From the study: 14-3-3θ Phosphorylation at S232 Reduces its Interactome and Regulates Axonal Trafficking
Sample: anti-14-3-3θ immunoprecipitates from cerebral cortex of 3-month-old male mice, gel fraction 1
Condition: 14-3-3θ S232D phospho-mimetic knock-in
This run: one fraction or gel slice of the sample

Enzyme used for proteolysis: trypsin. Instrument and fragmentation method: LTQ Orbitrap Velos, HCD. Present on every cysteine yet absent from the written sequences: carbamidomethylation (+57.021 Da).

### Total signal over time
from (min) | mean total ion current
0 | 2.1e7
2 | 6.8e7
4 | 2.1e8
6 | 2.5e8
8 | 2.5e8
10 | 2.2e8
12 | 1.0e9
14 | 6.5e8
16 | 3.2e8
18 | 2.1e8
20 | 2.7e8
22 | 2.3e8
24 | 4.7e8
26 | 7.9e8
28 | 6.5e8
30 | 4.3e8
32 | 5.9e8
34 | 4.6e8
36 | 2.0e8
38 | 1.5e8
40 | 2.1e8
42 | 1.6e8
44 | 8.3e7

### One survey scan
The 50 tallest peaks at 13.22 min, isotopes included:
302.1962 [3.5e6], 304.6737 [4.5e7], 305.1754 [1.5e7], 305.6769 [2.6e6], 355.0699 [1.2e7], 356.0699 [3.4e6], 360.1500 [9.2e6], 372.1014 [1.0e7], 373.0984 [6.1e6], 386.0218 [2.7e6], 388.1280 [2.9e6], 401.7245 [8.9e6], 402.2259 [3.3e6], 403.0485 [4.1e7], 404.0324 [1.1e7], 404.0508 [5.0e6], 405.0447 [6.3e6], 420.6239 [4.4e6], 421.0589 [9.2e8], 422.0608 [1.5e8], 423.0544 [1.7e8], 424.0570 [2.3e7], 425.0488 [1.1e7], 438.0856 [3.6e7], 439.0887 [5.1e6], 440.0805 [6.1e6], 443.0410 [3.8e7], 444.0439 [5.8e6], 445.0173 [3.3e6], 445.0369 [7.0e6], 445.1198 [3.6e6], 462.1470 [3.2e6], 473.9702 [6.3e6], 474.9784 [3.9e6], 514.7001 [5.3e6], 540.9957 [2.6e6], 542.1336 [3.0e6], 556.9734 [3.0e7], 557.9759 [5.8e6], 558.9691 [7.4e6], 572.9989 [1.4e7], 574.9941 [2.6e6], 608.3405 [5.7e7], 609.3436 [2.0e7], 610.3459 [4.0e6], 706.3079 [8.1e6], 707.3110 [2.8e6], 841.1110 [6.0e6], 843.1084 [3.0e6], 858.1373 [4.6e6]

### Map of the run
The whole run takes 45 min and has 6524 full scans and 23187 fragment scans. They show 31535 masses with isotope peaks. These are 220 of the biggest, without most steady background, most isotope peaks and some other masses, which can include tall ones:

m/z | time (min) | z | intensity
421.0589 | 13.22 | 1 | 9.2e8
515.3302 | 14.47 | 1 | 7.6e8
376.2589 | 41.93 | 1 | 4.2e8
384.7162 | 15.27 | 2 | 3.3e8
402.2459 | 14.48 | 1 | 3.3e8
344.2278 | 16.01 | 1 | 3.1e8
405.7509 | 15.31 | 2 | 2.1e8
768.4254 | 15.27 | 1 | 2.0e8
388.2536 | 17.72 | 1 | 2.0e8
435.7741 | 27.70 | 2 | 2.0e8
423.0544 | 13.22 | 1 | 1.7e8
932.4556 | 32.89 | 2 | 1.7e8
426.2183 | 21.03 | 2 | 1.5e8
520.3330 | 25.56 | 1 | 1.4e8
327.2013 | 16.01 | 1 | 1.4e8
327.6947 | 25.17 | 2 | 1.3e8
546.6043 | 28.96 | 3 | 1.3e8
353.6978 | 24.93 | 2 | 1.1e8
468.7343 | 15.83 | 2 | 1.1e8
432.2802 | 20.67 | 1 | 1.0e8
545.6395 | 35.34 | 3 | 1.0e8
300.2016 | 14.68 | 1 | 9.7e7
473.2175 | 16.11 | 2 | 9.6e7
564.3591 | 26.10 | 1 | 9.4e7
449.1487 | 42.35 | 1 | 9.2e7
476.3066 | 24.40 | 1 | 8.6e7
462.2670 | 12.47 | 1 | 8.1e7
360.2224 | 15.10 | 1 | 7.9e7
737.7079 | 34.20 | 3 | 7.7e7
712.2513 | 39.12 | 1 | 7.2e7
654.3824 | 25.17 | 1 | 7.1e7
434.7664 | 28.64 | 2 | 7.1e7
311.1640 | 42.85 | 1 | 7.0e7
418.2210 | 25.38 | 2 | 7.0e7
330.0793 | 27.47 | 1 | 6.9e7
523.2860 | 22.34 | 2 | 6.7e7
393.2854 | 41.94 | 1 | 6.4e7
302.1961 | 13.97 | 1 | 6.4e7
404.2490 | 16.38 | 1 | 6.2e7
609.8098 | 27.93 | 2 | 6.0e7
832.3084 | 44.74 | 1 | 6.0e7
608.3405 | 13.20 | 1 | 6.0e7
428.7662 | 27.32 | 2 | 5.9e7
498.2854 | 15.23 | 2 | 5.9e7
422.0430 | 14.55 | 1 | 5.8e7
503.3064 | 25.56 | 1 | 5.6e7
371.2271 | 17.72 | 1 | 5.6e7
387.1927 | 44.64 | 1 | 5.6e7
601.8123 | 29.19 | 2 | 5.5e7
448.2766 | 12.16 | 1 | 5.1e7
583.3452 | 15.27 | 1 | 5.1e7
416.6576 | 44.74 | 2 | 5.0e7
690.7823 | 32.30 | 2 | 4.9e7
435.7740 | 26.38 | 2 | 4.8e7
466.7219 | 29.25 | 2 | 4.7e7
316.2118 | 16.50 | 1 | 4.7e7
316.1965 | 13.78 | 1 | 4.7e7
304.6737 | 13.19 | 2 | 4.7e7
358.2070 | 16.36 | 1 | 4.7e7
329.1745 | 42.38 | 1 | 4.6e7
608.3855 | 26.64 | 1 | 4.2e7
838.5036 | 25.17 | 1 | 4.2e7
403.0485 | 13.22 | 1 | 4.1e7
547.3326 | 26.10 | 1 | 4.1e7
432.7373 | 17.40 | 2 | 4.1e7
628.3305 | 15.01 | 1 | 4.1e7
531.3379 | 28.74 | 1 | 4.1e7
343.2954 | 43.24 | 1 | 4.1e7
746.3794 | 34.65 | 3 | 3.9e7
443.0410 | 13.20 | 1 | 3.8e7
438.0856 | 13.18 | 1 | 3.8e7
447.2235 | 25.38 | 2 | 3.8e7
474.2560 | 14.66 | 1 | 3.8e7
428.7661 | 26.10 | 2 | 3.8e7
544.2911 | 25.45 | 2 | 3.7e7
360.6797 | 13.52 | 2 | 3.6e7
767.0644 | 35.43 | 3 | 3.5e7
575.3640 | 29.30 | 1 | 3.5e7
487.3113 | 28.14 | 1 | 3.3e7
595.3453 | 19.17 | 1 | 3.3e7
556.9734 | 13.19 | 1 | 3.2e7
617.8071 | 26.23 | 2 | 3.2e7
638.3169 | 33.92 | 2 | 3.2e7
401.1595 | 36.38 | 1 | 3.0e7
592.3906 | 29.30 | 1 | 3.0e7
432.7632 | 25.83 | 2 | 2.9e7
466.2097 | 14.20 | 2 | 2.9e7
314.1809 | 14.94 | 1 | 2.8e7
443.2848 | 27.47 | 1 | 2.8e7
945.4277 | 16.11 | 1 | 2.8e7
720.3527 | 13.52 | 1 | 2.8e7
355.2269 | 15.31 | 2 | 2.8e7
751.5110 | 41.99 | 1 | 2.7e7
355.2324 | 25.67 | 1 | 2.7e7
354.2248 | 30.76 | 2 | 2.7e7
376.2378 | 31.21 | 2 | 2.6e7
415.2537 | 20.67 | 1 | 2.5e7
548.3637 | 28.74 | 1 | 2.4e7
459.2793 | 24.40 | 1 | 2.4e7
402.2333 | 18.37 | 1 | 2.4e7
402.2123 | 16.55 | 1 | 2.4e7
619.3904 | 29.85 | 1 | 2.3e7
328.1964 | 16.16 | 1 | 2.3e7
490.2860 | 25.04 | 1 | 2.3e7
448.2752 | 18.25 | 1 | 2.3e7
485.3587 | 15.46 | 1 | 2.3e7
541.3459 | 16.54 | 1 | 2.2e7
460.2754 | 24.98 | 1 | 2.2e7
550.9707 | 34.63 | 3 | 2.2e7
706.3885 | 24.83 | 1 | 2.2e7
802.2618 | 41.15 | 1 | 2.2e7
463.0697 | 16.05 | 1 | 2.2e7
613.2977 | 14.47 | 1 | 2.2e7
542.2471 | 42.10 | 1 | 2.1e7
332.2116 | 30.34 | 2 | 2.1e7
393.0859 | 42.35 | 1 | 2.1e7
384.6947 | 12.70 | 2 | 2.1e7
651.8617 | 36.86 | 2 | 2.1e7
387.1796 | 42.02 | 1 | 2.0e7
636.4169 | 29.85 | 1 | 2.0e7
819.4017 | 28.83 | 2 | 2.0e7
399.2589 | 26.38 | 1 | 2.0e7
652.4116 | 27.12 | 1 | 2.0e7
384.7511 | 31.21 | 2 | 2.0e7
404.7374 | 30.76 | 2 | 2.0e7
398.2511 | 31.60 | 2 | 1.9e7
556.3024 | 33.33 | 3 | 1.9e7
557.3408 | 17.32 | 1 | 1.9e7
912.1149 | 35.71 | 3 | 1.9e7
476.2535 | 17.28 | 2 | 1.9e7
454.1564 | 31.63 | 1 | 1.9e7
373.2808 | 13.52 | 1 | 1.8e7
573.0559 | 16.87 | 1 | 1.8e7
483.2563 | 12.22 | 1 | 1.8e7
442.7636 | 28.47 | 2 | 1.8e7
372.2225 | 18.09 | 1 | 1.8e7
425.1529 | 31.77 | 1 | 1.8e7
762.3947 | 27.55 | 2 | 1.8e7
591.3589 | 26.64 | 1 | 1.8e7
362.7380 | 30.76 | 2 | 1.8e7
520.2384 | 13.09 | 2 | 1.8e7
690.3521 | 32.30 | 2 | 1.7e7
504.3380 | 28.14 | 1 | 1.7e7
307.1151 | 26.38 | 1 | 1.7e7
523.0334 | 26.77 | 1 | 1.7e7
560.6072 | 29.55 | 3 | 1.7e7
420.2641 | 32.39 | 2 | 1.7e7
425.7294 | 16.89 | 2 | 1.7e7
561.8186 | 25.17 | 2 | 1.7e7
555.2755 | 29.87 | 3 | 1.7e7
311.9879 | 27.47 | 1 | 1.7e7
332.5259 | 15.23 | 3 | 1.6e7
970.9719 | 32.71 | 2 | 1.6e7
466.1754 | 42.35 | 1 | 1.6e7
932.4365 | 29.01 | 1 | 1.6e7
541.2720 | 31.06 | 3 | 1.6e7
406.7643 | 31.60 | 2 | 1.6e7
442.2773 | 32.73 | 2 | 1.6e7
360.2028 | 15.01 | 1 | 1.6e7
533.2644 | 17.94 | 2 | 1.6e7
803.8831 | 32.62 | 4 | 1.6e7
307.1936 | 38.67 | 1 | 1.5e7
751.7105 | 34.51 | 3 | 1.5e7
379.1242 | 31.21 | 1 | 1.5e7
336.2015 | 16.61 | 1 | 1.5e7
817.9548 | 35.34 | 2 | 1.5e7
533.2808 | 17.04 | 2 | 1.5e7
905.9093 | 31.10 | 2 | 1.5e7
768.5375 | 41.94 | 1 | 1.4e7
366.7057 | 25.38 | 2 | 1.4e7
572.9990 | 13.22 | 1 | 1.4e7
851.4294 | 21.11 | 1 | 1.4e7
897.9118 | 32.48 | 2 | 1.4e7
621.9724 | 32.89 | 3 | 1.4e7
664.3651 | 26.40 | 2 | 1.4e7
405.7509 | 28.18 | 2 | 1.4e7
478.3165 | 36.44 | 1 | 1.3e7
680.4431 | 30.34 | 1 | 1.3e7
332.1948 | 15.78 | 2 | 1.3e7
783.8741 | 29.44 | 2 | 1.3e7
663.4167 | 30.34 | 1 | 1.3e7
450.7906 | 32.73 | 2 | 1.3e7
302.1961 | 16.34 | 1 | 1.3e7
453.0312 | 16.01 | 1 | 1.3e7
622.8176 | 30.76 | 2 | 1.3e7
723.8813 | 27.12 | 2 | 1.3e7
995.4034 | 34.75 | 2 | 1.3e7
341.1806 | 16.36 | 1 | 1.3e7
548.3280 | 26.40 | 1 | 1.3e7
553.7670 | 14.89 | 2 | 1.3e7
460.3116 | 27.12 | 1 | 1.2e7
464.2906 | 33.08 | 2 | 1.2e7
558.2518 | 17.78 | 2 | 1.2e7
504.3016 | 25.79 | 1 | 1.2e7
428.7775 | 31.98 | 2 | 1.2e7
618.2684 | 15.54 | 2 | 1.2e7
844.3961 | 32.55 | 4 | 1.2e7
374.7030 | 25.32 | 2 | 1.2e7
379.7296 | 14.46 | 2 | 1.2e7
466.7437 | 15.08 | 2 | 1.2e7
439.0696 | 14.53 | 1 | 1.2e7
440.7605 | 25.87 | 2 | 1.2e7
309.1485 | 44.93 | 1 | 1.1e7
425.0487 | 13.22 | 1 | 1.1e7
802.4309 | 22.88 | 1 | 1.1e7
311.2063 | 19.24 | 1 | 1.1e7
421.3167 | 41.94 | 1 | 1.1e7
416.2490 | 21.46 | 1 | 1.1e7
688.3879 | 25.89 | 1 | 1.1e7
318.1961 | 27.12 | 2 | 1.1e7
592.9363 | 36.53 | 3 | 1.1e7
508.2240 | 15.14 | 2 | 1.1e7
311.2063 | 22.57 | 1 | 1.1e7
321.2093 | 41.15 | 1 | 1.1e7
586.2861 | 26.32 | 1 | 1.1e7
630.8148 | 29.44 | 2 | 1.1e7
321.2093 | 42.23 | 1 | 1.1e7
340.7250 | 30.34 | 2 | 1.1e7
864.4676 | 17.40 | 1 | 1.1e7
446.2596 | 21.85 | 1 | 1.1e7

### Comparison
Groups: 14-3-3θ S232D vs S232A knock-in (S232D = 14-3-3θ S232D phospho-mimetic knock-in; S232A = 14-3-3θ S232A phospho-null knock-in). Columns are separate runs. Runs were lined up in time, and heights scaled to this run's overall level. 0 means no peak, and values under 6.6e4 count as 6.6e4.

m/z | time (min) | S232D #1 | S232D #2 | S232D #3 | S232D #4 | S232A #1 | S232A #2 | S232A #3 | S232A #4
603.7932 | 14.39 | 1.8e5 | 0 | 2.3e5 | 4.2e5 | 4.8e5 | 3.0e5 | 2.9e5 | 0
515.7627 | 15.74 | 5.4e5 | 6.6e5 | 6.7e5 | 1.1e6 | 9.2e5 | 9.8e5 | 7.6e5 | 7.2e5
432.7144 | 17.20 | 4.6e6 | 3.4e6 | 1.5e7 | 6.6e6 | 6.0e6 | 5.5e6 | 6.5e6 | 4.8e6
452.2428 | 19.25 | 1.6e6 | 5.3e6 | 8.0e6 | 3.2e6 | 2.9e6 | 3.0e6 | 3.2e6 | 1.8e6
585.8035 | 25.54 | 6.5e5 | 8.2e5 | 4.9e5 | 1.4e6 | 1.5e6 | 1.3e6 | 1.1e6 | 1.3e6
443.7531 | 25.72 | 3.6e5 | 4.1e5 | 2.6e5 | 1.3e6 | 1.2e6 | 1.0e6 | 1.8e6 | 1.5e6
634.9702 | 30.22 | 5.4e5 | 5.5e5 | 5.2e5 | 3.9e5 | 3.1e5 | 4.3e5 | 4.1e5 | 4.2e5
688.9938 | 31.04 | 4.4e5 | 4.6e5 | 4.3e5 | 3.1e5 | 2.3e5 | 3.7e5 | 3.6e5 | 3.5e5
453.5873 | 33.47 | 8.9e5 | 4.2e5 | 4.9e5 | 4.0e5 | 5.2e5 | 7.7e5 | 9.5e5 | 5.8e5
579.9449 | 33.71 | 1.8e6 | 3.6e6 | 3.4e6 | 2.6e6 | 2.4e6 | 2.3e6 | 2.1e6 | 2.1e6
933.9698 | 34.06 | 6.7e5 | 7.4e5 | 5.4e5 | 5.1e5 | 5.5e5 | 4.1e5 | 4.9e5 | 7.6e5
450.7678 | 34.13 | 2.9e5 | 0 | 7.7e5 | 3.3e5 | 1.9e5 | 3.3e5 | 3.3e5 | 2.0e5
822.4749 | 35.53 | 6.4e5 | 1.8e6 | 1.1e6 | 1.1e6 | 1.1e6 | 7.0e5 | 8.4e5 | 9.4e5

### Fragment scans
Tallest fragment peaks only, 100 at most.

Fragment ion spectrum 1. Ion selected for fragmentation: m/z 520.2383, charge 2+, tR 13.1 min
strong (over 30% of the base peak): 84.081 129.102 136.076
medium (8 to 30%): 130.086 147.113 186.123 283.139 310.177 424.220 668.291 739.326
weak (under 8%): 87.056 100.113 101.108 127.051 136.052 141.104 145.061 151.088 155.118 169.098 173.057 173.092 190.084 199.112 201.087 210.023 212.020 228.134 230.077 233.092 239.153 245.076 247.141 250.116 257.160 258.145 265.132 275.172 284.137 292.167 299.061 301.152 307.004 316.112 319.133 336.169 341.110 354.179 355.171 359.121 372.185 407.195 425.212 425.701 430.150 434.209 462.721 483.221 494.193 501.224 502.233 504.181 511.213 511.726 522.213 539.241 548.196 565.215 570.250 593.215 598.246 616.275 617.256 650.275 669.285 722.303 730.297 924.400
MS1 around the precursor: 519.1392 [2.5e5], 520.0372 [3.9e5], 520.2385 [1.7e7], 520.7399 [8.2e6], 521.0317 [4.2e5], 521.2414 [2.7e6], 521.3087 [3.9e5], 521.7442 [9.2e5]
Sequences that fit:
  N(deam)GKAEDNYK (secure, 99%)
Peak labels:
Imm-K-NH3 84.081
Imm-N 87.056
Imm-K 101.108
y1-H2O 129.102
y1-NH3 130.086
Imm-Y 136.076
a2 145.061
y1 147.113
b2 173.057
int AE-CO 173.092
int GK 186.123
int AE 201.087
int DN 230.077
int ED 245.076
int GKA 257.160
b3-H2O 283.139
y2-H2O 292.167
b3 301.152
y2 310.177
int AED 316.112
int EDN-H2O 341.110
b4-H2O 354.179
int EDN 359.121
b4 372.185
y3-NH3 407.195
y3 424.220
y7-H2O++ 425.212
y7-NH3++ 425.701
y7++ 434.209
y8++ 462.721
b5-H2O 483.221
b5 501.224
p-NH3++ 511.726
y4-NH3 522.213
y4 539.241
b6-H2O 598.246
y5-H2O 650.275
y5 668.291
y6-NH3 722.303
b7 730.297
y6 739.326

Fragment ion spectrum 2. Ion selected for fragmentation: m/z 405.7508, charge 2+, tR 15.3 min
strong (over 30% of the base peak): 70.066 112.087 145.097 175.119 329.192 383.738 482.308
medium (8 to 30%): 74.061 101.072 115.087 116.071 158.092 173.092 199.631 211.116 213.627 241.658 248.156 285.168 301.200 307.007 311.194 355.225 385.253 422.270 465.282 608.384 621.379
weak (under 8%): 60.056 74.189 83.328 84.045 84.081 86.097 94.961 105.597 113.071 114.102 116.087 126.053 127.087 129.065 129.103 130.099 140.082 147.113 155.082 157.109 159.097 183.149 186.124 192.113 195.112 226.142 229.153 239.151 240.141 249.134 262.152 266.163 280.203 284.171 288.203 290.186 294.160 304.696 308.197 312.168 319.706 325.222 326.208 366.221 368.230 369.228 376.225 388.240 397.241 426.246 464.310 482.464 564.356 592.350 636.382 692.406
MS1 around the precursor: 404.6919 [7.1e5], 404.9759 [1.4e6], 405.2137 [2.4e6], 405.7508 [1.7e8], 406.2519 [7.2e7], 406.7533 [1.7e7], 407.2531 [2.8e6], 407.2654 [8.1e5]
Sequences that fit:
  TARPPLR (secure, 99%)
Peak labels:
Imm-P 70.066
a1 74.061
Imm-L/I 86.097
Imm-R-NH3 112.087
a2 145.097
b2-H2O 155.082
y1-H2O 157.109
y1-NH3 158.092
b2 173.092
y1 175.119
int PP 195.112
b4++ 213.627
y4++ 241.658
b5++ 262.152
y2 288.203
a3 301.200
int PPL 308.197
y5-NH3++ 311.194
b3-NH3 312.168
y5++ 319.706
b3 329.192
y6++ 355.225
y3-NH3 368.230
y3 385.253
p-NH3++ 397.241
b4 426.246
y4-NH3 465.282
y4 482.308
a6 608.384
y5-NH3 621.379
b6 636.382

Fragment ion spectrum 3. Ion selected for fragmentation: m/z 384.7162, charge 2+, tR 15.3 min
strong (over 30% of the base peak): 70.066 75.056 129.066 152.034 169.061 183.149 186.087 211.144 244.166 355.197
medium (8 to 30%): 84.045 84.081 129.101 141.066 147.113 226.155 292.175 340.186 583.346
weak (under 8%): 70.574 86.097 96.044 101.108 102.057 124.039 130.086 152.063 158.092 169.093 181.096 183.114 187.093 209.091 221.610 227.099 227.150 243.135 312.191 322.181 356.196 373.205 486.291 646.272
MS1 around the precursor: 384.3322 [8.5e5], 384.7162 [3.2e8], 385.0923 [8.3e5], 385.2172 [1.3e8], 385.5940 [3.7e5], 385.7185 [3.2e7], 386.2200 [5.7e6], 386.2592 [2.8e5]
Sequences that fit:
  GQPLEPK (secure, 99%)
Peak labels:
Imm-P 70.066
Imm-E-H2O 84.045
Imm-K-NH3 84.081
Imm-L/I 86.097
Imm-K 101.108
y1-H2O 129.101
y1-NH3 130.086
y1 147.113
a2 158.092
b2-NH3 169.061
int PL-CO 183.149
b2 186.087
int PL 211.144
y2-H2O 226.155
int LE 243.135
y2 244.166
y5++ 292.175
int PLE 340.186
y3-H2O 355.197
y3 373.205
y4 486.291
y5 583.346

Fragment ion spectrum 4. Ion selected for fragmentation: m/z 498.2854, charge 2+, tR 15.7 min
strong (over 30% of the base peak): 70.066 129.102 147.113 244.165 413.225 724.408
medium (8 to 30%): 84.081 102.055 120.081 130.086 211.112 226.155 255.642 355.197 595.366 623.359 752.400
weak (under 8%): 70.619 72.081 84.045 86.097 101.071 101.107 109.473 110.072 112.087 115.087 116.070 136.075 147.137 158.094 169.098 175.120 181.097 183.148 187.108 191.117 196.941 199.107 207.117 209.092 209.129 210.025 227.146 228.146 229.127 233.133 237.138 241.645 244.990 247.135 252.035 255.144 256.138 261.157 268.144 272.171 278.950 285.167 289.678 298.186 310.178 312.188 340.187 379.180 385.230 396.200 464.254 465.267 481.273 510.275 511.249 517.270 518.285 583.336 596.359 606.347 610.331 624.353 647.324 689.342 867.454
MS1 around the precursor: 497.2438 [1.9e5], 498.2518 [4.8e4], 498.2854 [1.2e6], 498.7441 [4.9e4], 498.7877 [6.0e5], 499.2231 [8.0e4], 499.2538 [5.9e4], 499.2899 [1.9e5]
Against scan 3, this peptide measures about 227.14 Da heavier. Recurring here: that scan's y1, y2 and y5. Moved by the same mass: that scan's b2 to 413.225 (b4 here).
Sequences that fit:
  ARGQPLEPK (secure, 99%)
Peak labels:
Imm-P 70.066
Imm-E-H2O 84.045
Imm-K-NH3 84.081
Imm-L/I 86.097
Imm-Q 101.071
Imm-K 101.107
Imm-E 102.055
Imm-R-NH3 112.087
y1-H2O 129.102
y1-NH3 130.086
y1 147.113
b4++ 207.117
y2-H2O 226.155
b2 228.146
y2 244.165
b5++ 255.642
b3-NH3 268.144
b3 285.167
b6++ 312.188
int PLE 340.187
y3-H2O 355.197
a4 385.230
b4-NH3 396.200
b4 413.225
b5 510.275
y5 583.336
a6 595.366
b6 623.359
a7 724.408
b7 752.400

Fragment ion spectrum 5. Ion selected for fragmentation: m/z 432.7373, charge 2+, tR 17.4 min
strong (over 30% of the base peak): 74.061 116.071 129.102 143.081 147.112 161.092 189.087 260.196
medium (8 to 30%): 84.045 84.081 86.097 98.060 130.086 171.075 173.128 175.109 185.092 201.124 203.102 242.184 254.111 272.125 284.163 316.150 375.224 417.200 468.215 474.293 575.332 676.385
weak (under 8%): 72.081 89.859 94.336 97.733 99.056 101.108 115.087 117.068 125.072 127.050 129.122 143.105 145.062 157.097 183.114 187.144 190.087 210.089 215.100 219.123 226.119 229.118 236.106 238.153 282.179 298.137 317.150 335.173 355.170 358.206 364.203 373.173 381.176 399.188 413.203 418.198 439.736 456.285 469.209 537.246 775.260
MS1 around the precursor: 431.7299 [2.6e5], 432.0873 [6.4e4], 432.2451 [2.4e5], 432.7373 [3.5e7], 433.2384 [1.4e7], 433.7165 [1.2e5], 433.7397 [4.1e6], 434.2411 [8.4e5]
Sequences that fit:
  TSTTVDLK (secure, 99%)
Peak labels:
Imm-V 72.081
a1 74.061
Imm-K-NH3 84.081
Imm-L/I 86.097
Imm-K 101.108
y1-H2O 129.102
y1-NH3 130.086
y1 147.112
a2 161.092
b2-H2O 171.075
int TV-CO 173.128
int TT-CO 175.109
int TV-H2O 183.114
int TT-H2O 185.092
b2 189.087
int TV 201.124
int TT 203.102
int VD 215.100
int DL 229.118
y2-H2O 242.184
y2 260.196
b3-H2O 272.125
int TVD-H2O 298.137
int TVD 316.150
b4-H2O 373.173
y3 375.224
int TTVD 417.200
y4-H2O 456.285
y4 474.293
y6 676.385

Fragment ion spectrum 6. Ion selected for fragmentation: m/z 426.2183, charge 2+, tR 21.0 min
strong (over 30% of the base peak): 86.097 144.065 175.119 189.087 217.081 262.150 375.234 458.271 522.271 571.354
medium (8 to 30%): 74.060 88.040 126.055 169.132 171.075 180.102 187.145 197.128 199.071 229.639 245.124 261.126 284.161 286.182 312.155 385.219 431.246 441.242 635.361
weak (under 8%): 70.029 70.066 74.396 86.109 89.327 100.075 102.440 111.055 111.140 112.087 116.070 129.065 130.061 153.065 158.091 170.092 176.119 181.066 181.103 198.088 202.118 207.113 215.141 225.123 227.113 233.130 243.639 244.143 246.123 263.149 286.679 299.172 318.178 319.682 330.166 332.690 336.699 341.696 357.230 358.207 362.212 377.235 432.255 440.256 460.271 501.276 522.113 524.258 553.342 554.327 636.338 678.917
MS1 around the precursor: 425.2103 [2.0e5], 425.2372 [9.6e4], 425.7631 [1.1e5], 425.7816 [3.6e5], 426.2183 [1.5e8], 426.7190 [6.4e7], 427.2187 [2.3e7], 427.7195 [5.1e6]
Sequences that fit:
  DTLM(ox)ISR (secure, 99%)
Peak labels:
Imm-T 74.060
Imm-L/I 86.097
a1 88.040
Imm-R-NH3 112.087
y1-NH3 158.091
y1 175.119
a2 189.087
b2-H2O 199.071
b2 217.081
int LM(ox)-CO 233.130
y2-H2O 244.143
y2-NH3 245.124
int LM(ox) 261.126
y2 262.150
y5-CH4SO++ 286.182
b3-H2O 312.155
y5++ 318.178
b3 330.166
y3-NH3 358.207
y3 375.234
y4-CH4SO 458.271
y4 522.271
y5-CH4SO 571.354
y5 635.361

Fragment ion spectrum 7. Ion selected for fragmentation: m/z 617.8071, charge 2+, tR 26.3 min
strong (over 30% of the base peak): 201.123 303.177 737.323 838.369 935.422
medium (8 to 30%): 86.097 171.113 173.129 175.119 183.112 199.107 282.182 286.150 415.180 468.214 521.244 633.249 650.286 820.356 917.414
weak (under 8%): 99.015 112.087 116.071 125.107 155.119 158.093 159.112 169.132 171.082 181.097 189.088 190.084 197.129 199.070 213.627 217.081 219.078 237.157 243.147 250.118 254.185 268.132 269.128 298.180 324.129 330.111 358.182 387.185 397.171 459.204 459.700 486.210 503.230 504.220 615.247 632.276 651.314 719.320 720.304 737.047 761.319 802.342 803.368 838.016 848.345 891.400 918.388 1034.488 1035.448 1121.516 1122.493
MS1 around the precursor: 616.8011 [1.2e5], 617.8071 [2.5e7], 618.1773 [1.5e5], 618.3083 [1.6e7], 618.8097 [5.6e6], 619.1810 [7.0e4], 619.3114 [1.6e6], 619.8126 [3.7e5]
Sequences that fit:
  LSVPTSEW(diox)QR (probable, 90%)
Peak labels:
Imm-L/I 86.097
Imm-R-NH3 112.087
y1-NH3 158.093
int VP-CO 169.132
int PT-CO 171.113
a2 173.129
y1 175.119
int PT-H2O 181.097
b2-H2O 183.112
int TS 189.088
int VP 197.129
int SE-H2O 199.070
int PT 199.107
b2 201.123
int SE 217.081
b3-H2O 282.182
y2-NH3 286.150
y2 303.177
int PTSE 415.180
y7-H2O++ 459.204
y7-NH3++ 459.700
y7++ 468.214
y3-NH3 504.220
y3 521.244
y4-H2O 632.276
int PTSEW(diox) 633.249
y4 650.286
y5 737.323
y6-H2O 820.356
y6 838.369
y7-H2O 917.414
y7-NH3 918.388
y7 935.422
y8 1034.488
y9 1121.516

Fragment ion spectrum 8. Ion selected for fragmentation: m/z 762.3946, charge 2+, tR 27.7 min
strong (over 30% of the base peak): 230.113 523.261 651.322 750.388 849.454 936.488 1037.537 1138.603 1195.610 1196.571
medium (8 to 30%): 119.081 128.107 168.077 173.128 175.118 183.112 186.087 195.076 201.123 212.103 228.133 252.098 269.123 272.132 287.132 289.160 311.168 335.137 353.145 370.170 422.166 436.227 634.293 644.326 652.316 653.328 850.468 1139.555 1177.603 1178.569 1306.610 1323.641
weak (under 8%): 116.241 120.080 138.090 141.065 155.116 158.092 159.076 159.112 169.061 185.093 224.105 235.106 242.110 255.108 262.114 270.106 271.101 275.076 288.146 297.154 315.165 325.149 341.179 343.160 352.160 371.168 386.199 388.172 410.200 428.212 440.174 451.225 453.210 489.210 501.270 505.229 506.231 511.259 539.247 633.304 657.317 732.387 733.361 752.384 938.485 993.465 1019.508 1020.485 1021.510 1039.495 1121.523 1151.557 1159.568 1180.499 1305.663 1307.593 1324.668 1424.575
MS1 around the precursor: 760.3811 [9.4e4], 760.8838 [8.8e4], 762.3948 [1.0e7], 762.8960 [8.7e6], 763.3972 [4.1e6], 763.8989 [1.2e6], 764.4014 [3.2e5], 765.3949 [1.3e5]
Sequences that fit:
  VTQGTTSVVQSFNR (secure, 99%)
Peak labels:
Imm-F 120.080
int GT-H2O 141.065
y1-NH3 158.092
int GT 159.076
a2 173.128
y1 175.118
b2-H2O 183.112
int QG 186.087
b2 201.123
int TQ-H2O 212.103
int VQ 228.133
int TQ 230.113
int SF 235.106
int TQG-H2O 269.123
y2-NH3 272.132
int TQG 287.132
y2 289.160
int VQS-H2O 297.154
b3-H2O 311.168
int VQS 315.165
b4 386.199
y3 436.227
y4-NH3 506.231
y4 523.261
y5-H2O 633.304
y5-NH3 634.293
y5 651.322
y12-H2O++ 653.328
b7-H2O 657.317
y6-H2O 732.387
y6-NH3 733.361
y6 750.388
y7 849.454
y8 936.488
y9-H2O 1019.508
y9 1037.537
y10 1138.603
y11-H2O 1177.603
y11-NH3 1178.569
y11 1195.610
y12-H2O 1305.663
y12 1323.641

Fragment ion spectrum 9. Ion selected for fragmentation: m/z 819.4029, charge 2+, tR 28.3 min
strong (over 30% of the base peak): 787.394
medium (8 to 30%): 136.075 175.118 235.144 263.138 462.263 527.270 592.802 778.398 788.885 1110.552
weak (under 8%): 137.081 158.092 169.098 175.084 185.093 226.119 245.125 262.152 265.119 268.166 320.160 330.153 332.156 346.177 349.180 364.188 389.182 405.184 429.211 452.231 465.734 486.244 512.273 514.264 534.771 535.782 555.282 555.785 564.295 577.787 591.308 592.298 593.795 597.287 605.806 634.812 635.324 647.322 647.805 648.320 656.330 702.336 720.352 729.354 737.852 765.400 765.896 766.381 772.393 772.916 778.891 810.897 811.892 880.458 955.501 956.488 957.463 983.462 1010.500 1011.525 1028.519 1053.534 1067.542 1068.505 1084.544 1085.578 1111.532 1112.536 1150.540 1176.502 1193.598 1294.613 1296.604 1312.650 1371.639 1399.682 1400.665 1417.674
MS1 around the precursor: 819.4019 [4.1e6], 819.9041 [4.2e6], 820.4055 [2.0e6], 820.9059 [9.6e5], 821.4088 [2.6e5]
Sequences that fit:
  VYTM(ox)GPPREELSSR (secure, 99%)
Peak labels:
Imm-Y 136.075
Imm-Y M+1 137.081
y1-NH3 158.092
y1 175.118
a2 235.144
b2-H2O 245.125
y2 262.152
b2 263.138
y3-NH3 332.156
b3-H2O 346.177
y3 349.180
b3 364.188
y4 462.263
y9-NH3++ 527.270
y9++ 535.782
y10-H2O++ 555.282
y10-NH3++ 555.785
y10++ 564.295
y5 591.308
y6-H2O 702.336
y6 720.352
p-NH3++ 810.897
y8-H2O 955.501
y8-NH3 956.488
y9-NH3 1053.534
y10-NH3 1110.552
b10-CH4SO 1112.536
b12-CH4SO 1312.650
b13-CH4SO 1399.682

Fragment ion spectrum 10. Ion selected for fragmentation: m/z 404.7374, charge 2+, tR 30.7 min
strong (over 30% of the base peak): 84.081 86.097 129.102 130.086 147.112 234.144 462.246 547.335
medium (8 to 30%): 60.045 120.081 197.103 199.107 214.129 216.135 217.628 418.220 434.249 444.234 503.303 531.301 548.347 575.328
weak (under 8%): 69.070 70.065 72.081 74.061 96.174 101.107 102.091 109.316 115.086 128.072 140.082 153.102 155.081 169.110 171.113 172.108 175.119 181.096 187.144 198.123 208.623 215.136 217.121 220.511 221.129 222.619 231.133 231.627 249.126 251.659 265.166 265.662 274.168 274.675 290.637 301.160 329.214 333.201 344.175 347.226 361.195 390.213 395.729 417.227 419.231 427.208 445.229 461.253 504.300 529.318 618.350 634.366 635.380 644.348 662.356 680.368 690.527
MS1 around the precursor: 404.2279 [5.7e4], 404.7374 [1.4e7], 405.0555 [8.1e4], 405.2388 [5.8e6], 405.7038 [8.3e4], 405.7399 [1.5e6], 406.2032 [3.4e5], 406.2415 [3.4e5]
Sequences that fit:
  GRFTISK (secure, 98%)
Peak labels:
Imm-S 60.045
Imm-T 74.061
Imm-K-NH3 84.081
Imm-L/I 86.097
Imm-K 101.107
Imm-F 120.081
y1-H2O 129.102
y1-NH3 130.086
y1 147.112
b2-NH3 197.103
b2 214.129
y2-H2O 216.135
y2-NH3 217.121
b4-H2O++ 222.619
b4++ 231.627
y2 234.144
y3-H2O 329.214
a3 333.201
b3-NH3 344.175
y3 347.226
b3 361.195
p-H2O++ 395.729
a4 434.249
b4-H2O 444.234
b4 462.246
a5 547.335
b5 575.328
a6 634.366
b6-H2O 644.348
b6 662.356

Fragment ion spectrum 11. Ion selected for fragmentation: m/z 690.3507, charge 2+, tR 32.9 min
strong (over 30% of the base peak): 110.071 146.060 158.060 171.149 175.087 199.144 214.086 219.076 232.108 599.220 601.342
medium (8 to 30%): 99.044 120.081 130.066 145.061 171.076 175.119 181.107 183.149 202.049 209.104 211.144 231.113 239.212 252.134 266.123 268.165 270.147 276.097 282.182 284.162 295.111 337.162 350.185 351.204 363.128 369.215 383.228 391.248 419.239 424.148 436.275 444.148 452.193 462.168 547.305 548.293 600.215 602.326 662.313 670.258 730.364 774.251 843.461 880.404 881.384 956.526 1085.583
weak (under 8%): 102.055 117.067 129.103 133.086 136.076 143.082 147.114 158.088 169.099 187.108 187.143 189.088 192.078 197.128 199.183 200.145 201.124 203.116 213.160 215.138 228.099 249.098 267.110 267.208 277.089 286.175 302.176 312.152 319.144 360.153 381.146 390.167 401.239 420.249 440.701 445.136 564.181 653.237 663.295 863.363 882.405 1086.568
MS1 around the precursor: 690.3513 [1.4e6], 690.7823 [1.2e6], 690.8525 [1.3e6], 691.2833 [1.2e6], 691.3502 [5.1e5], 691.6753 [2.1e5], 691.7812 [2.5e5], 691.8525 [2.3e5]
Sequences that fit:
  FM(ox)ELLEPLSER (probable, 90%)
Protein: Spectrin beta chain, non-erythrocytic 1 (Sptbn1, Q62261)
Peak labels:
Imm-E 102.055
Imm-F 120.081
y1 175.119
b2-CH4SO 231.113
b2 295.111
b3-CH4SO 360.153
b3 424.148
y5 601.342
y6 730.364
y7 843.461
y8 956.526
y9 1085.583

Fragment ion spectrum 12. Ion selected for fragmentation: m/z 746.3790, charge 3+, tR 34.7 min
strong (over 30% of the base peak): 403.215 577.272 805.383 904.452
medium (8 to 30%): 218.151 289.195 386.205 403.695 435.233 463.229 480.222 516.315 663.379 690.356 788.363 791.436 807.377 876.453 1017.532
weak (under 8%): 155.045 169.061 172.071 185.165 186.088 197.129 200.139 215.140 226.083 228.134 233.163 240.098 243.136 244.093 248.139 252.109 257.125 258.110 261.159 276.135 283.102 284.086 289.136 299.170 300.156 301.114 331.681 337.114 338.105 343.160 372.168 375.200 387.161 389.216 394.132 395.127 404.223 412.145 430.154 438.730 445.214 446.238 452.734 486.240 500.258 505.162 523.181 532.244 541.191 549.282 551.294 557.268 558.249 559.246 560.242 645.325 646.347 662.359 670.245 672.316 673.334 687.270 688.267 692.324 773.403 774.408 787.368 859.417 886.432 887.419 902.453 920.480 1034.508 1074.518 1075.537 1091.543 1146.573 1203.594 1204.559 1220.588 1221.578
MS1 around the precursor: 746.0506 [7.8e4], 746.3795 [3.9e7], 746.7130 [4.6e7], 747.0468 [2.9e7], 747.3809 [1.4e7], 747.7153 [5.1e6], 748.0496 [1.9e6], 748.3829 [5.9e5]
Sequences that fit:
  (+26)-LGEHNIDVLEGNEQFINAAK (probable, 85%)
Protein: Trypsin (P00761, Sus scrofa), a common contaminant
Peak labels:
int GN 172.071
int NA 186.088
b2 197.129
y2-H2O 200.139
int LE-CO 215.140
y2 218.151
int NE-H2O 226.083
int NI 228.134
int FI-CO 233.163
int EQ-H2O 240.098
int LE 243.136
int NE 244.093
int QF-CO 248.139
int HN 252.109
int NAA 257.125
int EQ 258.110
int FI 261.159
int QF 276.135
int EGN-H2O 283.102
b5++ 289.136
int INA 299.170
int LEG 300.156
int EGN 301.114
int NID 343.160
int FIN 375.200
y4-NH3 386.205
int QFI 389.216
int EGNE 430.154
a4 435.233
b4-H2O 445.214
int FINA 446.238
b8++ 452.734
b4 463.229
int HNID 480.222
b9-H2O++ 500.258
y5 516.315
b5-NH3 560.242
b5 577.272
y6-NH3 646.347
a6 662.359
y6 663.379
b6-NH3 673.334
b6 690.356
y7-NH3 774.408
b7-H2O 787.368
b7-NH3 788.363
y7 791.436
b7 805.383
a8 876.453
b8-H2O 886.432
b8-NH3 887.419
b8 904.452
y8 920.480
b9 1017.532
y9 1034.508
y10-NH3 1074.518
y10 1091.543
b10 1146.573
b11 1203.594
y11 1220.588

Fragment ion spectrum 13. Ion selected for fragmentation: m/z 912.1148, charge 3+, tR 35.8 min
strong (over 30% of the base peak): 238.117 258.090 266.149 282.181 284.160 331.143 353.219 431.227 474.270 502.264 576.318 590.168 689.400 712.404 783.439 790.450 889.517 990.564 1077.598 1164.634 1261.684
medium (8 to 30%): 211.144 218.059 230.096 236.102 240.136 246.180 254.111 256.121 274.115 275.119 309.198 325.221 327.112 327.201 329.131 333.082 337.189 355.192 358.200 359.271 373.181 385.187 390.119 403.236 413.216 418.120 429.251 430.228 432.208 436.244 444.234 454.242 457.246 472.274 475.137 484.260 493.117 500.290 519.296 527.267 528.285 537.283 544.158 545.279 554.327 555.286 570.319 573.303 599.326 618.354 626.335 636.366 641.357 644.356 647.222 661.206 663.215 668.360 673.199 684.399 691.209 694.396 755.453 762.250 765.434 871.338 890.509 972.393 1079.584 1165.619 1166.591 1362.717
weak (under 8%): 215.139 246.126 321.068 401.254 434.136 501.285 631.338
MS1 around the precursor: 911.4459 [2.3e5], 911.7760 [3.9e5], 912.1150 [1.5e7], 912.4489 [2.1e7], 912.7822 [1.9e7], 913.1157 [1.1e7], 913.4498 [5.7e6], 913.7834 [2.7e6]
Sequences that fit:
  APSVFPLAPCCGDTPSSTVTLGCLVK (secure, 99%)
Peak labels:
b3-H2O 238.117
y2 246.180
int PSV-H2O 266.149
int PLA 282.181
int PSV 284.160
a4 327.201
int LGC 331.143
b4-H2O 337.189
b4 355.192
int PCC 418.120
int FPLA 429.251
int PSVF 431.227
int CGDT 434.136
a5 474.270
b5-H2O 484.260
int CCGD 493.117
y4-H2O 501.285
b5 502.264
y4 519.296
int PSVFP 528.285
y5 576.318
int PCCGD 590.168
b6 599.326
y12++ 631.338
y6 689.400
b7-H2O 694.396
b7 712.404
b8-H2O 765.434
b8 783.439
y7 790.450
y8 889.517
y9 990.564
y10 1077.598
y11 1164.634
y12 1261.684
y13 1362.717

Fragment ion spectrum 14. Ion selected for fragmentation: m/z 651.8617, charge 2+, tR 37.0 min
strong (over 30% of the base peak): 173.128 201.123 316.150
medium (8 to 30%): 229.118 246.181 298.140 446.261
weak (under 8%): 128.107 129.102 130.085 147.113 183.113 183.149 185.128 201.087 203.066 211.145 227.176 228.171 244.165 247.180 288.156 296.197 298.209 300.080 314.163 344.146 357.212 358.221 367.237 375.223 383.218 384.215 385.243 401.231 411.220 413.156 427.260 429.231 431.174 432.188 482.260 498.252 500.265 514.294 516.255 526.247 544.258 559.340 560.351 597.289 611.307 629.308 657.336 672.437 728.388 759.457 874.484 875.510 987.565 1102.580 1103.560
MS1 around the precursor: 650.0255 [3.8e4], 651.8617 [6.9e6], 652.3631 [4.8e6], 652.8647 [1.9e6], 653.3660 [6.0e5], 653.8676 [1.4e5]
Sequences that fit:
  SLDLDSIIAEVK (secure, 99%)
Protein: Keratin, type II cytoskeletal 1 (KRT1, P04264, Homo sapiens) (or a close relative), a common contaminant
Peak labels:
y1-H2O 129.102
y1-NH3 130.085
y1 147.113
a2 173.128
b2-H2O 183.113
int IA 185.128
int AE 201.087
b2 201.123
int DS 203.066
int II 227.176
y2-H2O 228.171
int LD 229.118
y2 246.181
a3 288.156
b3-H2O 298.140
int IIA 298.209
b3 316.150
int DLD 344.146
y3-H2O 357.212
y3 375.223
int SIIA 385.243
b4-H2O 411.220
b4 429.231
int DLDS 431.174
y4 446.261
b5-H2O 526.247
b5 544.258
y5 559.340
y6 672.437
y7 759.457
y8 874.484
y9 987.565
y10 1102.580

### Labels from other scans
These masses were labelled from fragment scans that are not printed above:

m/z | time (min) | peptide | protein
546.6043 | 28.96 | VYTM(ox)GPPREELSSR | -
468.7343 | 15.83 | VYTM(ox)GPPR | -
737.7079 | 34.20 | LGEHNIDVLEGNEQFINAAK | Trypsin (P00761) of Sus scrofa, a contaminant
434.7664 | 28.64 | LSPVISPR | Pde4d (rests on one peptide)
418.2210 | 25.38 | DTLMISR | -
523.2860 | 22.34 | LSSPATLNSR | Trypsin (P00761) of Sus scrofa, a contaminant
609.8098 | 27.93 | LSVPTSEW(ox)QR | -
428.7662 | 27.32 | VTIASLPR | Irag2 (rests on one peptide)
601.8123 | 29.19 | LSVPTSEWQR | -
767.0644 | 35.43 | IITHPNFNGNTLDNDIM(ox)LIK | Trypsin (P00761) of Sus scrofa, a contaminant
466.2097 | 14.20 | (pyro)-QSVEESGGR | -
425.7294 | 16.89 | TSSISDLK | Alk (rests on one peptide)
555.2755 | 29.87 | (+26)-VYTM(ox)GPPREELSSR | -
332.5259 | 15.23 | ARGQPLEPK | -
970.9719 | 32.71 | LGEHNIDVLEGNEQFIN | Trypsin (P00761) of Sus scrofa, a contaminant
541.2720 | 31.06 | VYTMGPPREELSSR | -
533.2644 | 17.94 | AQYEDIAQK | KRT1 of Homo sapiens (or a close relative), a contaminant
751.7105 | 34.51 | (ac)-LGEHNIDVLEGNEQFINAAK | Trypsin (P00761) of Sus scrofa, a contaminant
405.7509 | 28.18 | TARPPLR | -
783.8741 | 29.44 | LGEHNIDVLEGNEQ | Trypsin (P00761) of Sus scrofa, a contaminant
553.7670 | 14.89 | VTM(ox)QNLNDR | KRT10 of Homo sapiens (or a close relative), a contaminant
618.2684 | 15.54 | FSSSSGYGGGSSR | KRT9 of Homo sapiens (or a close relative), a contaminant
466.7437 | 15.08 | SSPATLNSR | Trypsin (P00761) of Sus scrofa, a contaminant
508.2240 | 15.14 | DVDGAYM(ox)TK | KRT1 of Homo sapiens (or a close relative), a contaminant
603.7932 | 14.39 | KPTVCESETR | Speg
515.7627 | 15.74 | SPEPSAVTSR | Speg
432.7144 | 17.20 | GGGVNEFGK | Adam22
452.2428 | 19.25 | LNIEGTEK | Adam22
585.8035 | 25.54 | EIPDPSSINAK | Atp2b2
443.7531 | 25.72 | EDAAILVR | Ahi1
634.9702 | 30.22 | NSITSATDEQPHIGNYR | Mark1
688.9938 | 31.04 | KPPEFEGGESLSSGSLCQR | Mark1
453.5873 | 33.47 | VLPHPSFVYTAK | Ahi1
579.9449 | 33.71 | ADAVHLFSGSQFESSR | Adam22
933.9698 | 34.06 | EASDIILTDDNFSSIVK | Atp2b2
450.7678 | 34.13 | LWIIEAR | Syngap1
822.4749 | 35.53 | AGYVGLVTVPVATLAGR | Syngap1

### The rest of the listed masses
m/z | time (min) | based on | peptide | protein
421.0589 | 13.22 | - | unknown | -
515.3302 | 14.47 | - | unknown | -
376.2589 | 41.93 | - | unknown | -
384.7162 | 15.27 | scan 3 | GQPLEPK | -
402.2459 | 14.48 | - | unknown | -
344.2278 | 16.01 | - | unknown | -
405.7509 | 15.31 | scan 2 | TARPPLR | -
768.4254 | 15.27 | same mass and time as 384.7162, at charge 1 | GQPLEPK | -
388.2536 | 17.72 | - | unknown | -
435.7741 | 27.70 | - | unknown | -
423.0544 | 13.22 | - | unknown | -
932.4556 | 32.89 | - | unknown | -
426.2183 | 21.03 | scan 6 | DTLM(ox)ISR | -
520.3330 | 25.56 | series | likely an ethoxylated polymer, in a series 44.026 Da apart in neutral mass | -
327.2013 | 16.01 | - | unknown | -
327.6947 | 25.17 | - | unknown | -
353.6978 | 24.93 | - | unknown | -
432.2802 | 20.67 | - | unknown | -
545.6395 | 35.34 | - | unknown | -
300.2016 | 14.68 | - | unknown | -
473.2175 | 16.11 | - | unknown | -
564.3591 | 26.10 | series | likely an ethoxylated polymer, in a series 44.026 Da apart in neutral mass | -
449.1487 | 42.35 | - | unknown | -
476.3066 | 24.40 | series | likely an ethoxylated polymer, in a series 44.026 Da apart in neutral mass | -
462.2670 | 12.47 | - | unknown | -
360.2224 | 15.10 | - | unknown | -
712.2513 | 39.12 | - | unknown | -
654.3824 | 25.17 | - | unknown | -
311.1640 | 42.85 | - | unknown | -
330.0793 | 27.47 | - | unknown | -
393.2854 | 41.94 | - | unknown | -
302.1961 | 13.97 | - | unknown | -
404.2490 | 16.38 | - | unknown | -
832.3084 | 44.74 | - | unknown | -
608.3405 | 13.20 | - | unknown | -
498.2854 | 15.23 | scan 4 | ARGQPLEPK | -
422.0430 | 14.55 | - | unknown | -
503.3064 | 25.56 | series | likely an ethoxylated polymer, in a series 44.026 Da apart in neutral mass | -
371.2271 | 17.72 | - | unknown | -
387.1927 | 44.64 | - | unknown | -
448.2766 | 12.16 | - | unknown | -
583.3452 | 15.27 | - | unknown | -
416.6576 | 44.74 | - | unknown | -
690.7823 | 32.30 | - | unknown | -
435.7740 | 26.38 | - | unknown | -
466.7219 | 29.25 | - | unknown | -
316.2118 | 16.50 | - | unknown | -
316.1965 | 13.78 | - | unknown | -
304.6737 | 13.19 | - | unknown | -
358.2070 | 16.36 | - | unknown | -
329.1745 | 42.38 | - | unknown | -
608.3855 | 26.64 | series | likely an ethoxylated polymer, in a series 44.026 Da apart in neutral mass | -
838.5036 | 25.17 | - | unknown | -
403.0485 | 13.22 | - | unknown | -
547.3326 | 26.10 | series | likely an ethoxylated polymer, in a series 44.026 Da apart in neutral mass | -
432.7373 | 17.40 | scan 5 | TSTTVDLK | -
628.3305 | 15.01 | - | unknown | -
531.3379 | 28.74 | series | likely an ethoxylated polymer, in a series 44.026 Da apart in neutral mass | -
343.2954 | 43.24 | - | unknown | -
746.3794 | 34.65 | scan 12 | (+26)-LGEHNIDVLEGNEQFINAAK | Trypsin (P00761) of Sus scrofa, a contaminant
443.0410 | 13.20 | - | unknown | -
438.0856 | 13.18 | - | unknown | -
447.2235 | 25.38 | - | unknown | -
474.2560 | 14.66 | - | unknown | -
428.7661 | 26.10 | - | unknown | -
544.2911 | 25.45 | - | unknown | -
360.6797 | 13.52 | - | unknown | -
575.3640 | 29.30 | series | likely an ethoxylated polymer, in a series 44.026 Da apart in neutral mass | -
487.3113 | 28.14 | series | likely an ethoxylated polymer, in a series 44.026 Da apart in neutral mass | -
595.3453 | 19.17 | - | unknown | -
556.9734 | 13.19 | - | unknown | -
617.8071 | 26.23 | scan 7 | LSVPTSEW(diox)QR | -
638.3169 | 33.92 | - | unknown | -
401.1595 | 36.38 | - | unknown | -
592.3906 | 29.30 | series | likely an ethoxylated polymer, in a series 44.026 Da apart in neutral mass | -
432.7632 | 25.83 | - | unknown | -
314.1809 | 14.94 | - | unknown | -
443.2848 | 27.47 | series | likely an ethoxylated polymer, in a series 44.026 Da apart in neutral mass | -
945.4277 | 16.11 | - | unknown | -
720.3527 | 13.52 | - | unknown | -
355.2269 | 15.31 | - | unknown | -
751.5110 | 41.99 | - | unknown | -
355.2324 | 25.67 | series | likely an ethoxylated polymer, in a series 44.026 Da apart in neutral mass | -
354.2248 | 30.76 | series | likely an ethoxylated polymer, in a series 44.026 Da apart in neutral mass | -
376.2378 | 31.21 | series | likely an ethoxylated polymer, in a series 44.026 Da apart in neutral mass | -
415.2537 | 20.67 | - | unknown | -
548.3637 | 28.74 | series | likely an ethoxylated polymer, in a series 44.026 Da apart in neutral mass | -
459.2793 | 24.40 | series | likely an ethoxylated polymer, in a series 44.026 Da apart in neutral mass | -
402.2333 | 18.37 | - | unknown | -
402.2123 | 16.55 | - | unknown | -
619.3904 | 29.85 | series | likely an ethoxylated polymer, in a series 44.026 Da apart in neutral mass | -
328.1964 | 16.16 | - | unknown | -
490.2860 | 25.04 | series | likely an ethoxylated polymer, in a series 44.026 Da apart in neutral mass | -
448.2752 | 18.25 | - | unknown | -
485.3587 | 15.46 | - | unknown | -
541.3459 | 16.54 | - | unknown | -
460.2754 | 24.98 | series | likely an ethoxylated polymer, in a series 44.026 Da apart in neutral mass | -
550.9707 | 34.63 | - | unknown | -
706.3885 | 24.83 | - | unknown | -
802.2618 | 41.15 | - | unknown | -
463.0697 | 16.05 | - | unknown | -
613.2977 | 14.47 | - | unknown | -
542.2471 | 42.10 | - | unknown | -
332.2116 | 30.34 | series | likely an ethoxylated polymer, in a series 44.026 Da apart in neutral mass | -
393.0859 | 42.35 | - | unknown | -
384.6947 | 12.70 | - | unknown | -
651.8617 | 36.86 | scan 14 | SLDLDSIIAEVK | KRT1 of Homo sapiens (or a close relative), a contaminant
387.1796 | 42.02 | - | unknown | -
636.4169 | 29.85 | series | likely an ethoxylated polymer, in a series 44.026 Da apart in neutral mass | -
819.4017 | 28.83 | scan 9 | VYTM(ox)GPPREELSSR | -
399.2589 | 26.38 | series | likely an ethoxylated polymer, in a series 44.026 Da apart in neutral mass | -
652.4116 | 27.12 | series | likely an ethoxylated polymer, in a series 44.026 Da apart in neutral mass | -
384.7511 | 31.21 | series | likely an ethoxylated polymer, in a series 44.026 Da apart in neutral mass | -
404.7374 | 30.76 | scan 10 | GRFTISK | -
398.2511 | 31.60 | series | likely an ethoxylated polymer, in a series 44.026 Da apart in neutral mass | -
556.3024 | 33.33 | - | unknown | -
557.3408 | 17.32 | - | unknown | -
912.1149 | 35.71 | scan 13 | APSVFPLAPCCGDTPSSTVTLGCLVK | -
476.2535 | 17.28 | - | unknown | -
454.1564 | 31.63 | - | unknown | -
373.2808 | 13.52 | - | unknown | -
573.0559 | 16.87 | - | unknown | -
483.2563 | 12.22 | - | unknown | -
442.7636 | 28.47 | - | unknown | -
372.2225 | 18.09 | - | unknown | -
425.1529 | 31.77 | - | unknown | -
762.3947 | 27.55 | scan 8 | VTQGTTSVVQSFNR | -
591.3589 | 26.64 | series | likely an ethoxylated polymer, in a series 44.026 Da apart in neutral mass | -
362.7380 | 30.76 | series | likely an ethoxylated polymer, in a series 44.026 Da apart in neutral mass | -
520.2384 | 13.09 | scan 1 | N(deam)GKAEDNYK | -
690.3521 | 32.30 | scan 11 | FM(ox)ELLEPLSER | Sptbn1
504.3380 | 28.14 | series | likely an ethoxylated polymer, in a series 44.026 Da apart in neutral mass | -
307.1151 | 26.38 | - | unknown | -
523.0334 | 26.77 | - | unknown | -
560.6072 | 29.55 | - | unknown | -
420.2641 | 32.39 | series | likely an ethoxylated polymer, in a series 44.026 Da apart in neutral mass | -
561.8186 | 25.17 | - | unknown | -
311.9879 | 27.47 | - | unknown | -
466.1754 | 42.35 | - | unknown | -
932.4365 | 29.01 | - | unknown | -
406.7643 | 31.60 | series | likely an ethoxylated polymer, in a series 44.026 Da apart in neutral mass | -
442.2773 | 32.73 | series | likely an ethoxylated polymer, in a series 44.026 Da apart in neutral mass | -
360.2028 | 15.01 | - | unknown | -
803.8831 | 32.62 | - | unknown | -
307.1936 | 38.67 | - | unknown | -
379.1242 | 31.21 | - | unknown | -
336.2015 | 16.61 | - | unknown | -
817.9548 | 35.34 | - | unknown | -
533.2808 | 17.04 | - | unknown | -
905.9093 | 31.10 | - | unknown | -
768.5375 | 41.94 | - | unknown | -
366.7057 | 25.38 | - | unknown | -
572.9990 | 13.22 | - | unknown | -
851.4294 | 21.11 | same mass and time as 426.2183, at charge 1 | DTLM(ox)ISR | -
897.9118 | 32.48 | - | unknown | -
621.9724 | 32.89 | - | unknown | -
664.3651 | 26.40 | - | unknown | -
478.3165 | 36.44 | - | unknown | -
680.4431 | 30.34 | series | likely an ethoxylated polymer, in a series 44.026 Da apart in neutral mass | -
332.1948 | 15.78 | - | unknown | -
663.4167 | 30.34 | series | likely an ethoxylated polymer, in a series 44.026 Da apart in neutral mass | -
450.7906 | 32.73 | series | likely an ethoxylated polymer, in a series 44.026 Da apart in neutral mass | -
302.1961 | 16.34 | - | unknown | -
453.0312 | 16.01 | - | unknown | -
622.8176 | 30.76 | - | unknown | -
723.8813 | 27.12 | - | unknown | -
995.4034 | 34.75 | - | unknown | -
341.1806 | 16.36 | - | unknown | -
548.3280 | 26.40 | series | likely an ethoxylated polymer, in a series 44.026 Da apart in neutral mass | -
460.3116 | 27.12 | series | likely an ethoxylated polymer, in a series 44.026 Da apart in neutral mass | -
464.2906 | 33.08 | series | likely an ethoxylated polymer, in a series 44.026 Da apart in neutral mass | -
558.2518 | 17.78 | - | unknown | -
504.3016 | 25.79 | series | likely an ethoxylated polymer, in a series 44.026 Da apart in neutral mass | -
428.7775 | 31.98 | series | likely an ethoxylated polymer, in a series 44.026 Da apart in neutral mass | -
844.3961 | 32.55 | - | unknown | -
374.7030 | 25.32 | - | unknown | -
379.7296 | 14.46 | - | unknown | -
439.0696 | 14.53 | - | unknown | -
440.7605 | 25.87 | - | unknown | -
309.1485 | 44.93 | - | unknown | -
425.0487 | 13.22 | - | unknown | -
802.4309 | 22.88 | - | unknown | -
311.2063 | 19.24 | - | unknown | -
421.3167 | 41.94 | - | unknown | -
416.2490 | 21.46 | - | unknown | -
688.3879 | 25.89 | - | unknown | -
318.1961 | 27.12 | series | likely an ethoxylated polymer, in a series 44.026 Da apart in neutral mass | -
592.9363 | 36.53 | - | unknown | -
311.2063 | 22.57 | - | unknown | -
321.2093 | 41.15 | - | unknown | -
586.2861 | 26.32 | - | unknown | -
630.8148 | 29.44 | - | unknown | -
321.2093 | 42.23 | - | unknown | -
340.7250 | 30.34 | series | likely an ethoxylated polymer, in a series 44.026 Da apart in neutral mass | -
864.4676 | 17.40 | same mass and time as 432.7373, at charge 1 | TSTTVDLK | -
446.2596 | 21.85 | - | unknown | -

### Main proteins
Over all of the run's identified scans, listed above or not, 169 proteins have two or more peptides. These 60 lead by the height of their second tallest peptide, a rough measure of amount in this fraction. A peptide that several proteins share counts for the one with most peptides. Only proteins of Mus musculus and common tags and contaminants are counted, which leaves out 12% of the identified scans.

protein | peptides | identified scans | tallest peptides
Trypsin (P00761, Sus scrofa), a common contaminant | 28 | 184 | 3.0e8 7.7e7 6.7e7
Keratin, type II cytoskeletal 1 (KRT1, P04264, Homo sapiens), a common contaminant | 42 | 230 | 2.2e7 2.1e7 1.6e7
Keratin, type I cytoskeletal 9 (KRT9, P35527, Homo sapiens), a common contaminant | 26 | 107 | 1.2e7 1.1e7 9.1e6
Sodium/potassium-transporting ATPase subunit alpha-3 (Atp1a3, Q6PIC6) | 39 | 158 | 6.3e6 6.3e6 6.2e6
14-3-3 protein theta (Ywhaq, P68254) | 15 | 50 | 7.7e6 5.3e6 4.8e6
Keratin, type I cytoskeletal 10 (KRT10, P13645, Homo sapiens), a common contaminant | 28 | 176 | 1.3e7 5.2e6 4.5e6
Keratin, type II cytoskeletal 2 epidermal (KRT2, P35908, Homo sapiens), a common contaminant | 32 | 127 | 6.2e6 4.9e6 4.1e6
Dihydropyrimidinase-related protein 2 (Dpysl2, O08553) | 21 | 76 | 4.7e6 3.9e6 2.9e6
Disintegrin and metalloproteinase domain-containing protein 22 (Adam22, Q9R1V6) | 16 | 40 | 4.6e6 3.9e6 2.1e6
Anti-colorectal carcinoma light chain (Q7TS98) | 3 | 3 | 5.4e6 3.6e6 1.6e6
SRC kinase signaling inhibitor 1 (Srcin1, Q9QWI6) | 61 | 203 | 4.2e6 3.5e6 3.2e6
Calcium/calmodulin-dependent protein kinase type II subunit alpha (Camk2a, P11798) | 15 | 56 | 4.9e6 3.5e6 1.9e6
Immunoglobulin G-binding protein G (spg, P06654, Streptococcus sp.), a common contaminant | 5 | 11 | 3.4e6 3.3e6 9.3e5
Ighg protein (Ighg, Q8R3H6) | 10 | 46 | 4.5e6 3.0e6 2.6e6
14-3-3 protein zeta/delta (Ywhaz, P63101) | 7 | 37 | 4.0e6 3.0e6 1.8e6
Heat shock cognate 71 kDa protein (Hspa8, P63017) | 26 | 90 | 2.9e6 2.8e6 2.7e6
Leucine-rich glioma-inactivated protein 1 (Lgi1, Q9JIA1) | 14 | 45 | 2.5e6 2.4e6 2.3e6
Spectrin beta chain, non-erythrocytic 1 (Sptbn1, Q62261) | 38 | 75 | 1.7e7 2.0e6 1.5e6
Plasma membrane calcium-transporting ATPase 2 (Atp2b2, Q9R0K7) | 15 | 29 | 2.1e6 2.0e6 9.3e5
Neurofilament light polypeptide (Nefl, P08551) | 19 | 31 | 2.7e6 1.6e6 1.1e6
Excitatory amino acid transporter 2 (Slc1a2, P43006) | 7 | 20 | 4.2e6 1.6e6 1.5e6
AP-2 complex subunit beta (Ap2b1, Q9DBG3) | 10 | 18 | 3.2e6 1.6e6 1.1e6
Spectrin alpha chain, non-erythrocytic 1 (Sptan1, P16546) | 61 | 129 | 2.0e6 1.5e6 1.4e6
Ubiquitin-ribosomal protein eS31 fusion protein (Rps27a, P62983) (or a close relative) | 3 | 9 | 2.0e6 1.4e6 4.9e5
Albumin (ALB, P02769, Bos taurus), a common contaminant | 2 | 4 | 1.9e6 1.4e6
Clathrin heavy chain 1 (Cltc, Q68FD5) | 33 | 83 | 1.7e6 1.3e6 1.3e6
Serine/threonine-protein kinase MARK1 (Mark1, Q8VHJ5) | 21 | 39 | 3.4e6 1.3e6 1.2e6
Potassium/sodium hyperpolarization-activated cyclic nucleotide-gated channel 2 (Hcn2, O88703) | 7 | 15 | 1.6e6 1.3e6 9.7e5
Myelin proteolipid protein (Plp1, P60202) | 4 | 15 | 1.3e6 1.3e6 8.3e5
Tubulin alpha-1A chain (Tuba1a, P68369) (or a close relative) | 11 | 29 | 1.8e6 1.2e6 1.2e6
Kinesin heavy chain isoform 5C (Kif5c, P28738) | 19 | 26 | 1.5e6 1.2e6 1.2e6
Girdin (Ccdc88a, Q5SNZ0) | 16 | 20 | 1.2e6 1.2e6 7.1e5
Sodium/potassium-transporting ATPase subunit alpha-1 (Atp1a1, Q8VDN2) | 9 | 19 | 1.2e6 1.2e6 6.8e5
HECT-type E3 ubiquitin transferase (Herc1, E9PZP8) | 44 | 78 | 1.2e6 1.1e6 9.7e5
Myosin-10 (Myh10, Q61879) | 33 | 53 | 1.2e6 1.1e6 9.4e5
AP-2 complex subunit alpha-2 (Ap2a2, P17427) | 11 | 23 | 1.7e6 1.1e6 1.1e6
Albumin (Alb, P07724) | 8 | 16 | 1.3e6 1.1e6 1.1e6
Ig-like domain-containing protein (Q9D8L4) | 4 | 12 | 5.1e6 1.1e6 7.4e5
IQ motif and SEC7 domain-containing protein 1 (Iqsec1, Q8R0S2) | 13 | 28 | 1.2e6 1.0e6 8.4e5
Ras/Rap GTPase-activating protein SynGAP (Syngap1, F6SEU4) | 12 | 19 | 1.2e6 1.0e6 9.3e5
ERC protein 2 (Erc2, Q6PH08) | 13 | 17 | 1.2e6 1.0e6 9.7e5
Heat shock protein HSP 90-beta (Hsp90ab1, P11499) | 8 | 16 | 1.2e6 1.0e6 7.5e5
Keratin, type II cytoskeletal 5 (KRT5, P13647, Homo sapiens), a common contaminant | 6 | 15 | 1.5e6 1.0e6 4.5e5
Catenin delta-2 (Ctnnd2, O35927) | 10 | 14 | 1.6e6 1.0e6 7.0e5
Neurofilament medium polypeptide (Nefm, P08553) | 13 | 21 | 1.1e6 9.3e5 9.0e5
Nck-associated protein 1 (Nckap1, P28660) | 10 | 14 | 1.0e6 9.2e5 8.2e5
SLIT-ROBO Rho GTPase-activating protein 2 (Srgap2, Q91Z67) | 8 | 14 | 1.0e6 9.0e5 4.3e5
Jouberin (Ahi1, Q8K3E5) | 14 | 27 | 1.2e6 8.9e5 8.0e5
Catenin alpha-2 (Ctnna2, Q61301) | 8 | 8 | 1.1e6 8.3e5 7.3e5
Dynamin-1 (Dnm1, P39053) | 9 | 18 | 8.5e5 8.2e5 6.1e5
Synaptic vesicle glycoprotein 2A (Sv2a, Q9JIS5) | 4 | 12 | 1.0e6 8.1e5 5.5e5
Catenin beta-1 (Ctnnb1, Q02248) | 8 | 18 | 9.2e5 7.9e5 7.8e5
Syntaxin-binding protein 1 (Stxbp1, O08599) | 6 | 13 | 9.0e5 7.7e5 4.1e5
Microtubule-associated protein 2 (Map2, P20357) | 10 | 21 | 8.8e5 7.5e5 7.4e5
Huntingtin-associated protein 1 (Hap1, O35668) | 7 | 13 | 1.5e6 7.5e5 5.9e5
Actin, cytoplasmic 2 (Actg1, P63260) (or a close relative) | 7 | 14 | 9.7e5 7.4e5 6.4e5
Alpha-internexin (Ina, P46660) | 4 | 5 | 1.8e6 7.4e5 4.1e5
Phosphofurin acidic cluster sorting protein 1 (Pacs1, Q8K212) | 9 | 18 | 7.2e5 7.1e5 6.6e5
Plasma membrane calcium-transporting ATPase 1 (Atp2b1, G5E829) | 9 | 18 | 7.6e5 7.0e5 6.4e5
Spectrin beta chain (Sptbn2, Q68FG2) | 18 | 22 | 7.7e5 6.9e5 5.8e5

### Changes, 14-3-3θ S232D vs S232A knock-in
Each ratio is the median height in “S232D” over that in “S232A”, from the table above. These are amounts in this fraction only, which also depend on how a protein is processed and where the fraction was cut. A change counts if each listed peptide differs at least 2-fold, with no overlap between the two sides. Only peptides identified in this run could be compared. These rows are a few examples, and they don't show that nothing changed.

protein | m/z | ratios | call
Disintegrin and metalloproteinase domain-containing protein 22 (Adam22, Q9R1V6) | 432.7144, 579.9449, 452.2428 | 0.97, 1.4, 1.4 | not clearly different
Serine/threonine-protein kinase MARK1 (Mark1, Q8VHJ5) | 634.9702, 688.9938 | 1.3, 1.2 | not clearly different
Ras/Rap GTPase-activating protein SynGAP (Syngap1, F6SEU4) | 822.4749, 450.7678 | 1.2, 1.2 | not clearly different
Plasma membrane calcium-transporting ATPase 2 (Atp2b2, Q9R0K7) | 933.9698, 585.8035 | 1.2, 0.57 | not clearly different
Striated muscle-specific serine/threonine-protein kinase (Speg, Q62407) | 515.7627, 603.7932 | 0.79, 0.69 | not clearly different
Jouberin (Ahi1, Q8K3E5) | 453.5873, 443.7531 | 0.674, 0.29 | not clearly different